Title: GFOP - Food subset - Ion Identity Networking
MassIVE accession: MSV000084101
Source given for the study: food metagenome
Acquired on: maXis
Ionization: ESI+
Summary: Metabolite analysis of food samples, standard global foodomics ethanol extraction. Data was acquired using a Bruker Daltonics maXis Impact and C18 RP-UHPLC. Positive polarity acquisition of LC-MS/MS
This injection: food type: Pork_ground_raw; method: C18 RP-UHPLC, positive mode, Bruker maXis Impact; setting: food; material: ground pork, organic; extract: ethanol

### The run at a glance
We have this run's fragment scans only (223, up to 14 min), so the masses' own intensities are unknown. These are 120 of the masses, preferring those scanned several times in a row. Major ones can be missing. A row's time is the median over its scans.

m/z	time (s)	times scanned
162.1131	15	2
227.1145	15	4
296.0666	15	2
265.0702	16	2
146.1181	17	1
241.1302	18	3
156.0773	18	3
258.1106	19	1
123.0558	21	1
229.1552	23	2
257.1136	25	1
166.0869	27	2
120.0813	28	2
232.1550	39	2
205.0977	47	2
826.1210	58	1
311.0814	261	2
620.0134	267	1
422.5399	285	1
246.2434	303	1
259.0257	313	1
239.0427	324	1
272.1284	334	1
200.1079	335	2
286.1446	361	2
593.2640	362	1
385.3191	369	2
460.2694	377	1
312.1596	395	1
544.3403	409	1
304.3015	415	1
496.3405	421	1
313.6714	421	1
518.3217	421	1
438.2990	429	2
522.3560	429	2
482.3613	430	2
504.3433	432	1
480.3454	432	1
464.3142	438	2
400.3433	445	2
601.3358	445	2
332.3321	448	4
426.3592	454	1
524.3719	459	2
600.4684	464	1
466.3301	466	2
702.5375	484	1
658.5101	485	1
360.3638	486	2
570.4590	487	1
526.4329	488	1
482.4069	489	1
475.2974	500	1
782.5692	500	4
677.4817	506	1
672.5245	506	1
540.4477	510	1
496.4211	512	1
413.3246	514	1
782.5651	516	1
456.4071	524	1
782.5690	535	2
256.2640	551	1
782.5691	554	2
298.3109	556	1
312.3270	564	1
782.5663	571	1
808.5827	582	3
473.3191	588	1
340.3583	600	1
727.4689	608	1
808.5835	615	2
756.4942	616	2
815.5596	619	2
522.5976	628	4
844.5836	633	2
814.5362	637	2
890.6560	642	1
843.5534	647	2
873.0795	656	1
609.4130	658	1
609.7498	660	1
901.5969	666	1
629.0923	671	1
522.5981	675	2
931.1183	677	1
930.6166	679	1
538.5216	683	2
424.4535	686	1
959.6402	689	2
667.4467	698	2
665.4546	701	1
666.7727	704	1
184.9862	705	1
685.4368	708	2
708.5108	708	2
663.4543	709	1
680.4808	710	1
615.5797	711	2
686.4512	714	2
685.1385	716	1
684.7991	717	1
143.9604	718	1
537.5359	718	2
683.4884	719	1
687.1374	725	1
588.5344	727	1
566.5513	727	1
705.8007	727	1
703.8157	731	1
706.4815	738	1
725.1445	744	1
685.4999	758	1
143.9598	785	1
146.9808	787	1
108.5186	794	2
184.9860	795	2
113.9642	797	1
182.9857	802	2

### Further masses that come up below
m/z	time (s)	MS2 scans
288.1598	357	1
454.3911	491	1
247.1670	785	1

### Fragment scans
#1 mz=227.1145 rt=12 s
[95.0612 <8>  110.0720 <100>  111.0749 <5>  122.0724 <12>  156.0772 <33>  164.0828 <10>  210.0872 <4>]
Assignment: Neutral formula C9H14N4O3 ([M+H]+); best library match Carnosine, SMILES NCCC(O)=NC(Cc1cnc[nH]1)C(=O)O. Class: Organic acids and derivatives > Peptidomimetics.
Peaks:
- 164.0828 C8H10N3O+
- 156.0772 C6H10N3O2+
- 122.0724 C6H8N3+
- 110.0720 C5H8N3+ histidine immonium
- 95.0612 C5H7N2+

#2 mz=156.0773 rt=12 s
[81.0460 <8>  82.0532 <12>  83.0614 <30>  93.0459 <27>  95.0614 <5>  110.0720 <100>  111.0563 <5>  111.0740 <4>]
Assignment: Level 2: histidine | C6H9N3O2 | [M+H]+ | NC(Cc1cnc[nH]1)C(=O)O. Class: Organic acids and derivatives > Carboxylic acids and derivatives.
Peaks:
- 111.0563 C5H7N2O+
- 110.0720 C5H8N3+ histidine immonium
- 95.0614 C5H7N2+
- 93.0459 C5H5N2+
- 83.0614 C4H7N2+ (piece *Cc1cnc[nH]1)
- 81.0460 C4H5N2+ (piece *Cc1cnc[nH]1)

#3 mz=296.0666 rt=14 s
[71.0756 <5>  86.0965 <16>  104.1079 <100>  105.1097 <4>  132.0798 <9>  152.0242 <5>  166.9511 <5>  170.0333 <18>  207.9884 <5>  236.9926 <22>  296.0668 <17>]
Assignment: Likely Glycero-3-phosphocholine, C[N+](C)(C)CCOP(=O)([O-])OCC(O)CO (C8H20NO6P, [M+K]+). Likely class: Glycerophospholipids.
Possible structures for C8H20NO6P [M+K]+ (probability):
- 83% Glycero-3-phosphocholine, C[N+](C)(C)CCOP(=O)([O-])OCC(O)CO
- 17% other
Peaks:
- 296.0668 C8H20KNO6P+ precursor
- 236.9926 C5H11KO6P+ (piece *CCOP(=O)([O-])OCC(O)CO)
- 166.9511 CH5KO5P+
- 104.1079 C5H14NO+ choline
- 86.0965 C5H12N+

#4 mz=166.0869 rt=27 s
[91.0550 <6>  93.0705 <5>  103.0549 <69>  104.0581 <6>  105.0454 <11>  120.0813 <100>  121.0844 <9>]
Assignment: Putatively Phenylalanine (C9H11NO2, [M+H]+): c1cccc(CC(N)C(=O)O)c1. Compound class: Organic acids and derivatives / Carboxylic acids and derivatives.
Peaks:
- 120.0813 C8H10N+ phenylalanine immonium
- 103.0549 C8H7+
- 93.0705 C7H9+ (piece *Cc1ccccc1)
- 91.0550 C7H7+ benzyl/tropylium

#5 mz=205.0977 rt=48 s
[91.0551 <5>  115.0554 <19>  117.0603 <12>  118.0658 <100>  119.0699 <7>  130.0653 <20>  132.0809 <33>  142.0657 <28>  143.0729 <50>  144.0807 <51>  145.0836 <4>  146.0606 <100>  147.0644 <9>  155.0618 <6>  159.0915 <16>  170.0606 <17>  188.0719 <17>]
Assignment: Putatively Tryptophan (C11H12N2O2, [M+H]+): NC(Cc1c[nH]c2ccccc12)C(=O)O. Belongs to Organoheterocyclic compounds > Indoles and derivatives.
Peaks:
- 188.0719 C11H10NO2+
- 170.0606 C11H8NO+
- 159.0915 C10H11N2+ tryptophan immonium
- 146.0606 C9H8NO+
- 144.0807 C10H10N+
- 143.0729 C10H9N+•
- 142.0657 C10H8N+
- 132.0809 C9H10N+ (piece *Cc1c[nH]c2ccccc12)
- 130.0653 C9H8N+ indolylmethyl (quinolinium)
- 118.0658 C8H8N+ (piece *c1c[nH]c2ccccc12)
- 115.0554 C9H7+
- 91.0551 C7H7+

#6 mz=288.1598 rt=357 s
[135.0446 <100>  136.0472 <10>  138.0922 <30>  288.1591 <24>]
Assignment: Level 2: Piperanine | C17H21NO3 | [M+H]+ | O=C(C=CCCc1ccc2c(c1)OCO2)N1CCCCC1 Stereochemistry is not determined. Class: Organoheterocyclic compounds / Benzodioxoles.
Peaks:
- 288.1591 C17H22NO3+ precursor
- 138.0922 C8H12NO+ (piece *C=CC(=O)N1CCCCC1)
- 135.0446 C8H7O2+ methylenedioxybenzyl or methoxybenzoyl

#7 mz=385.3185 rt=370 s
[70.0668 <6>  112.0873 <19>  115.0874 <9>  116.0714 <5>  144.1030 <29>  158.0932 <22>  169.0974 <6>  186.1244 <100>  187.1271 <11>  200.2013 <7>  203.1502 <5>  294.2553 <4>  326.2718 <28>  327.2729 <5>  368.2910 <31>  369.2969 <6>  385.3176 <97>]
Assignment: Likely Ethyl lauroyl arginate, CCCCCCCCCCCC(=O)NC(CCCN=C(N)N)C(=O)OCC or a close isomer (C20H40N4O3, [M+H]+). Likely class: Carboxylic acids and derivatives.
Peaks:
- 385.3176 C20H41N4O3+ precursor
- 368.2910 C20H38N3O3+
- 326.2718 C19H36NO3+
- 294.2553 C17H32N3O+
- 200.2013 C12H26NO+
- 186.1244 C8H16N3O2+
- 169.0974 C8H13N2O2+
- 158.0932 C6H12N3O2+
- 144.1030 C7H14NO2+
- 116.0714 C5H10NO2+
- 115.0874 C5H11N2O+
- 112.0873 C5H10N3+

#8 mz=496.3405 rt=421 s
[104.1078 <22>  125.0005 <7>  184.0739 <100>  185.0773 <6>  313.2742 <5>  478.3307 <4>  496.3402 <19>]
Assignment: Lipid: LPC 16:0 (C24H50NO7P, [M+H]+). The spectrum gives chain length, not branching or attachment site.
Peaks:
- 496.3402 C24H51NO7P+ precursor
- 478.3307 C24H49NO6P+
- 313.2742 C19H37O3+
- 184.0739 C5H15NO4P+
- 125.0005 C2H6O4P+
- 104.1078 C5H14NO+

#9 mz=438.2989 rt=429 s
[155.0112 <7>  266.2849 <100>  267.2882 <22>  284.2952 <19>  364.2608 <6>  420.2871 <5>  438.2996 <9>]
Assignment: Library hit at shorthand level: LPE O-16:1 | C21H44NO6P | [M+H]+. Double-bond position and branching are not determined. (ether lysophosphatidylethanolamine).
Peaks:
- 438.2996 C21H45NO6P+ precursor
- 284.2952 C18H38NO+
- 266.2849 C18H36N+
- 155.0112 C3H8O5P+

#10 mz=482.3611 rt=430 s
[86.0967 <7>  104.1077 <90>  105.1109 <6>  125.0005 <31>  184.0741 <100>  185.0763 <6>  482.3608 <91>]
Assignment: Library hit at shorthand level: LPC O-16:0 | C24H52NO6P | [M+H]+. The spectrum gives chain length, not branching or attachment site. Belongs to ether lysophosphatidylcholine.
Peaks:
- 482.3608 C24H53NO6P+ precursor
- 184.0741 C5H15NO4P+
- 125.0005 C2H6O4P+
- 104.1077 C5H14NO+
- 86.0967 C5H12N+

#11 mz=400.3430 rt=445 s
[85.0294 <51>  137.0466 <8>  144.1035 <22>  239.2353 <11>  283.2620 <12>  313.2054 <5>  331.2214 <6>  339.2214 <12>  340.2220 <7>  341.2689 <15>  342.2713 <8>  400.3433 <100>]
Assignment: Lipid: CAR 16:0 (C23H45NO4, [M+H]+). The spectrum gives chain length, not branching or attachment site.
Peaks:
- 400.3433 C23H46NO4+ precursor
- 341.2689 C20H37O4+
- 144.1035 C7H14NO2+
- 85.0294 C4H5O2+

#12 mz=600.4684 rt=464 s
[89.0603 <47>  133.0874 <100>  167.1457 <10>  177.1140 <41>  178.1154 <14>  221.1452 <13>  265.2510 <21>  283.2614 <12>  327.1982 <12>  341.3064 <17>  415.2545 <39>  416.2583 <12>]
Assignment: [M+NH4]+ of C30H62O10; a weak lead is Polidocanol, CCCCCCCCCCCCOCCOCCOCCOCCOCCOCCOCCOCCOCCO or something close to it. Likely class: Organooxygen compounds. A better scan would help confirm this.
Peaks:
- 415.2545 C18H39O10+
- 177.1140 C8H17O4+
- 133.0874 C6H13O3+
- 89.0603 C4H9O2+

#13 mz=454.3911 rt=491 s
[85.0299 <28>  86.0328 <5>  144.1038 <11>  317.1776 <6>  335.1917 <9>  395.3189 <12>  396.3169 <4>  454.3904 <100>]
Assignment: Fragments are those of a acylcarnitine. Mass fits CAR 20:1, C27H51NO4, as [M+H]+. Double-bond position and branching are not determined.
Peaks:
- 454.3904 C27H52NO4+ precursor
- 395.3189 C24H43O4+

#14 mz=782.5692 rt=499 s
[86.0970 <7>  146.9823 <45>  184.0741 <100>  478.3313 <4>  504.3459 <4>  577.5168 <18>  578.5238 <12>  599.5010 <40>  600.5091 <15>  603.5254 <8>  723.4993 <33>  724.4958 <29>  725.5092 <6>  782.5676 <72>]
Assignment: C42H82NO8P, [M+Na]+: PC 34:1 or an isomer (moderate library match). Compound class: phosphatidylcholine.
Peaks:
- 782.5676 C42H82NNaO8P+ precursor
- 724.4958 C38H72NNaO8P+
- 723.4993 C39H73NaO8P+
- 577.5168 C35H70NaO4+
- 146.9823 C2H5NaO4P+
- 86.0970 C5H12N+

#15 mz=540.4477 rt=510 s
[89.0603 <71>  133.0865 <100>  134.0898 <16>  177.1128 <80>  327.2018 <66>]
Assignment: [M+NH4]+ of C28H58O8; a weak lead is CCCCCCCCCCCCCCOCCOCCOCCOCCOCCOCCOCCO or something close to it. Likely class: Organooxygen compounds.
Peaks:
- 327.2018 C14H31O8+

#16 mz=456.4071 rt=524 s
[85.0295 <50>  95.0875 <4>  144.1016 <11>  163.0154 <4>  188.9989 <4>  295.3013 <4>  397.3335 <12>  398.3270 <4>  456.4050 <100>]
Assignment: Lipid: CAR 20:0 (C27H53NO4, [M+H]+).
Peaks:
- 456.4050 C27H54NO4+ precursor
- 398.3270 C23H44NO4+
- 397.3335 C24H45O4+
- 295.3013 C20H39O+
- 85.0295 C4H5O2+

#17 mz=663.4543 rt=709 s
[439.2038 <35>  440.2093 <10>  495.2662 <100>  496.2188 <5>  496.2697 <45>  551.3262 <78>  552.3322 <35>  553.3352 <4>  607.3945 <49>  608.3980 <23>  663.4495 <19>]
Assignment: C42H63O4P, seen as [M+H]+. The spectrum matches Tris(2,4-di-tert-butylphenyl)phosphate, CC(C)(C)c1ccc(OP(=O)(Oc2ccc(C(C)(C)C)cc2C(C)(C)C)Oc2ccc(C(C)(C)C)cc2C(C)(C)C)c(C(C)(C)C)c1 (MSI level 2). Belongs to Organic acids and derivatives / Organic phosphoric acids and derivatives.
Peaks:
- 663.4495 C42H64O4P+ precursor
- 607.3945 C38H56O4P+
- 495.2662 C30H40O4P+
- 439.2038 C26H32O4P+

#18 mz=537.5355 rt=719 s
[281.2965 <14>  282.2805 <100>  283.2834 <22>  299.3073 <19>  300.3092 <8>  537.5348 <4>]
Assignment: [M+H]+ of C34H68N2O2; a weak lead is N-[2-(hexadecanoylamino)ethyl]hexadecanamide, CCCCCCCCCCCCCCCC(=O)NCCNC(=O)CCCCCCCCCCCCCCC or something close to it. Likely class: Fatty Acyls.
Peaks:
- 537.5348 C34H69N2O2+ precursor
- 299.3073 C18H39N2O+
- 282.2805 C18H36NO+
- 281.2965 C18H37N2+

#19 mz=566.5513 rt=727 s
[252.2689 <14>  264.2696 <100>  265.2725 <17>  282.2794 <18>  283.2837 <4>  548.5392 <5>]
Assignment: Cer 18:1;O2/18:0, C36H71NO3, [M+H]+; ceramide by its class-specific fragments.
Peaks:
- 282.2794 C18H36NO+
- 264.2696 C18H34N+
- 252.2689 C17H34N+

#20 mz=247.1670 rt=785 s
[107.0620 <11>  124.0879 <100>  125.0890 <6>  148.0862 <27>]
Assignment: Tentatively 2-amino-4,6-dimethylpyrimidine, Cc1cc(C)nc(N)n1 (C6H9N3, [2M+H]+). Another ion of the same compound would help confirm this.
Peaks:
- 124.0879 C6H10N3+

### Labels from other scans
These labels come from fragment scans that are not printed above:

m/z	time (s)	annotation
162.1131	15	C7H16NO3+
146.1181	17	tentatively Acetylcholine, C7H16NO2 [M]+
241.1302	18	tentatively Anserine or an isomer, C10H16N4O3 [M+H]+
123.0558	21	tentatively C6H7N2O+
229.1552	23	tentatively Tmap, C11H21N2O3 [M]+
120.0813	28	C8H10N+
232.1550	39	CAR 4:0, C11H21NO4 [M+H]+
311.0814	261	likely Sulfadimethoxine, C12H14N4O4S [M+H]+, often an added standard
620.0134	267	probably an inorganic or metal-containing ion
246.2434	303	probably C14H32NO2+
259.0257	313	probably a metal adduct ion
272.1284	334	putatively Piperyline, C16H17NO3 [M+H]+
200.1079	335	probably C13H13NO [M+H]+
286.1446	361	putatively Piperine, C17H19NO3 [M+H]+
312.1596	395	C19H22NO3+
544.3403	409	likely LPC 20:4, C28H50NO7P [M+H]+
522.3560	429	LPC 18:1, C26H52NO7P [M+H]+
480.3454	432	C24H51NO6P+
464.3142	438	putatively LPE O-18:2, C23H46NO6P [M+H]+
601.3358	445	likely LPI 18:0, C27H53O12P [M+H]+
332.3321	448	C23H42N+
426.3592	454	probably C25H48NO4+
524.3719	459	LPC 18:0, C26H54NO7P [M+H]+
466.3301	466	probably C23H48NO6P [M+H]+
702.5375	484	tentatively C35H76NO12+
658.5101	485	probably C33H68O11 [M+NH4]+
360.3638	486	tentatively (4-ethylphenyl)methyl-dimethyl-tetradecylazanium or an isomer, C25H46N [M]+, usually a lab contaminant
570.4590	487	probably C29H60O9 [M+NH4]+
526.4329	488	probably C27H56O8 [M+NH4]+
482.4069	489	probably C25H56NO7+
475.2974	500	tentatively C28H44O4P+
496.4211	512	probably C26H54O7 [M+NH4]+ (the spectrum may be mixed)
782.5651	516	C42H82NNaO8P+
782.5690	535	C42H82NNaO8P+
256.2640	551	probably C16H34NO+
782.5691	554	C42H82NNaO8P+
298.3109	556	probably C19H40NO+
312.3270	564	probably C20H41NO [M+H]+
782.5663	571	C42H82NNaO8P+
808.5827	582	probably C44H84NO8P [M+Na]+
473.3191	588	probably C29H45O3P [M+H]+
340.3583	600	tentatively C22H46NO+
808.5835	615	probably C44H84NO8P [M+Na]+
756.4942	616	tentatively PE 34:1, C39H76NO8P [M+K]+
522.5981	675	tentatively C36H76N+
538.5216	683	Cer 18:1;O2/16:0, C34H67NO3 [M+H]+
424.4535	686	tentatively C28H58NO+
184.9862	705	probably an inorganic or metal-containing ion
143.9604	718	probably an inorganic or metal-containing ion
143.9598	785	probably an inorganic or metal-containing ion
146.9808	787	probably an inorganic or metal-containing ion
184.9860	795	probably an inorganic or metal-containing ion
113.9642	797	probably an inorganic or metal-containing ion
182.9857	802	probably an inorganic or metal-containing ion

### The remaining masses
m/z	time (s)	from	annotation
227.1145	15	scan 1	putatively Carnosine, C9H14N4O3 [M+H]+
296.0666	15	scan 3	likely Glycero-3-phosphocholine, C8H20NO6P [M+K]+
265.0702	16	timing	probably [M+K]+ of the molecule that gives 227.1145 (putatively Carnosine)
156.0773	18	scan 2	putatively histidine, C6H9N3O2 [M+H]+
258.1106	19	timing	probably [M+H]+ of the molecule that gives 296.0666 (likely Glycero-3-phosphocholine)
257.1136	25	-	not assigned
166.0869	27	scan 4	putatively Phenylalanine, C9H11NO2 [M+H]+
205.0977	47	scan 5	putatively Tryptophan, C11H12N2O2 [M+H]+
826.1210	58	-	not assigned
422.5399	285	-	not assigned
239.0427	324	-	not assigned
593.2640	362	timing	probably [2M+Na]+ of the molecule that gives 286.1446 (putatively Piperine)
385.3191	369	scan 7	likely Ethyl lauroyl arginate or an isomer, C20H40N4O3 [M+H]+
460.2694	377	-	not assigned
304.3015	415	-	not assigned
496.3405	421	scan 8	LPC 16:0, C24H50NO7P [M+H]+
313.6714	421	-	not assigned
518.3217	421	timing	probably [M+Na]+ of the molecule that gives 496.3405 (LPC 16:0)
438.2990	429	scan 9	putatively LPE O-16:1, C21H44NO6P [M+H]+
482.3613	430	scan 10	putatively LPC O-16:0, C24H52NO6P [M+H]+
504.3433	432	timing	probably [M+Na]+ of the molecule that gives 482.3613 (putatively LPC O-16:0)
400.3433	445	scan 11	CAR 16:0, C23H45NO4 [M+H]+
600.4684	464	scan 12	tentatively Polidocanol or an isomer, C30H62O10 [M+NH4]+, usually a lab contaminant
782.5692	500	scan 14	tentatively PC 34:1 or an isomer, C42H82NO8P [M+Na]+
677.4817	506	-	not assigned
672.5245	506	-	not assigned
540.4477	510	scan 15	tentatively CCCCCCCCCCCCCCOCCOCCOCCOCCOCCOCCOCCO or an isomer, C28H58O8 [M+NH4]+, usually a lab contaminant
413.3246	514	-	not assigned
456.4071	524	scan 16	CAR 20:0, C27H53NO4 [M+H]+
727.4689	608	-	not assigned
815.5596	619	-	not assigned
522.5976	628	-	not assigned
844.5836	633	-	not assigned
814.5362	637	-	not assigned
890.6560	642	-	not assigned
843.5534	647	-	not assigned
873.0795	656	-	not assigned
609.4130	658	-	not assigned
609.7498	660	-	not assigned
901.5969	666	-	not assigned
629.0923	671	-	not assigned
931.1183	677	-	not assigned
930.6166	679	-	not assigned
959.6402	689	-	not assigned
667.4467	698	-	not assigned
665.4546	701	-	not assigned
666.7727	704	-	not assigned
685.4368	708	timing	probably [M+Na]+ of the molecule that gives 663.4543 (putatively Tris(2,4-di-tert-butylphenyl)phosphate), usually a lab contaminant
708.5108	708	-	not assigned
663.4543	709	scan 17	putatively Tris(2,4-di-tert-butylphenyl)phosphate, C42H63O4P [M+H]+, usually a lab contaminant
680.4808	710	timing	probably [M+NH4]+ of the molecule that gives 663.4543 (putatively Tris(2,4-di-tert-butylphenyl)phosphate), usually a lab contaminant
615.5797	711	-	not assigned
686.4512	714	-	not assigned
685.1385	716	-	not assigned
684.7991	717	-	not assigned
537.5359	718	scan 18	tentatively N-[2-(hexadecanoylamino)ethyl]hexadecanamide or an isomer, C34H68N2O2 [M+H]+, usually a lab contaminant
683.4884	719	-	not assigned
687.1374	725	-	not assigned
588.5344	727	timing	probably [M+Na]+ of the molecule that gives 566.5513 (Cer 18:1;O2/18:0)
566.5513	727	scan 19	Cer 18:1;O2/18:0, C36H71NO3 [M+H]+
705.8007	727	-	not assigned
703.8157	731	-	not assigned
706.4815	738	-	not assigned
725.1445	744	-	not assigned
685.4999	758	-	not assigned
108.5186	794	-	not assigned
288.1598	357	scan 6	putatively Piperanine, C17H21NO3 [M+H]+
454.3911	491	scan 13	CAR 20:1, C27H51NO4 [M+H]+
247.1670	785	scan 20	tentatively 2-amino-4,6-dimethylpyrimidine, C6H9N3 [2M+H]+

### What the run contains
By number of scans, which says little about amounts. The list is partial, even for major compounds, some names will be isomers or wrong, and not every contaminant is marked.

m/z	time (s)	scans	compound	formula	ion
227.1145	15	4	putatively Carnosine	C9H14N4O3	[M+H]+
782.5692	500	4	tentatively PC 34:1 or an isomer	C42H82NO8P	[M+Na]+
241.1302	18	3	tentatively Anserine or an isomer	C10H16N4O3	[M+H]+
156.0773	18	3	putatively histidine	C6H9N3O2	[M+H]+
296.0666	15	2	likely Glycero-3-phosphocholine	C8H20NO6P	[M+K]+
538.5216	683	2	Cer 18:1;O2/16:0	C34H67NO3	[M+H]+
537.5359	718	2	tentatively N-[2-(hexadecanoylamino)ethyl]hexadecanamide or an isomer, usually a lab contaminant	C34H68N2O2	[M+H]+
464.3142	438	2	putatively LPE O-18:2	C23H46NO6P	[M+H]+
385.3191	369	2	likely Ethyl lauroyl arginate or an isomer	C20H40N4O3	[M+H]+
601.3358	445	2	likely LPI 18:0	C27H53O12P	[M+H]+
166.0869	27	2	putatively Phenylalanine	C9H11NO2	[M+H]+
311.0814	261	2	likely Sulfadimethoxine, often an added standard	C12H14N4O4S	[M+H]+
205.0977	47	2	putatively Tryptophan	C11H12N2O2	[M+H]+
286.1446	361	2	putatively Piperine	C17H19NO3	[M+H]+
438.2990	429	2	putatively LPE O-16:1	C21H44NO6P	[M+H]+
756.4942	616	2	tentatively PE 34:1	C39H76NO8P	[M+K]+
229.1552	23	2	tentatively Tmap	C11H21N2O3	[M]+
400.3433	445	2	CAR 16:0	C23H45NO4	[M+H]+
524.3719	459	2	LPC 18:0	C26H54NO7P	[M+H]+
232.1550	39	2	CAR 4:0	C11H21NO4	[M+H]+
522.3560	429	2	LPC 18:1	C26H52NO7P	[M+H]+
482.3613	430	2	putatively LPC O-16:0	C24H52NO6P	[M+H]+
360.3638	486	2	tentatively (4-ethylphenyl)methyl-dimethyl-tetradecylazanium or an isomer, usually a lab contaminant	C25H46N	[M]+
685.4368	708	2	putatively Tris(2,4-di-tert-butylphenyl)phosphate, usually a lab contaminant	C42H63O4P	probably [M+Na]+
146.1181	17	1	tentatively Acetylcholine	C7H16NO2	[M]+
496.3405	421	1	LPC 16:0	C24H50NO7P	[M+H]+
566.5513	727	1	Cer 18:1;O2/18:0	C36H71NO3	[M+H]+
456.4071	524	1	CAR 20:0	C27H53NO4	[M+H]+
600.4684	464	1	tentatively Polidocanol or an isomer, usually a lab contaminant	C30H62O10	[M+NH4]+
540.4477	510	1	tentatively CCCCCCCCCCCCCCOCCOCCOCCOCCOCCOCCOCCO or an isomer, usually a lab contaminant	C28H58O8	[M+NH4]+
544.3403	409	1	likely LPC 20:4	C28H50NO7P	[M+H]+
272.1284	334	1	putatively Piperyline	C16H17NO3	[M+H]+
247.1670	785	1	tentatively 2-amino-4,6-dimethylpyrimidine	C6H9N3	[2M+H]+
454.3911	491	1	CAR 20:1	C27H51NO4	[M+H]+
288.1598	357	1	putatively Piperanine	C17H21NO3	[M+H]+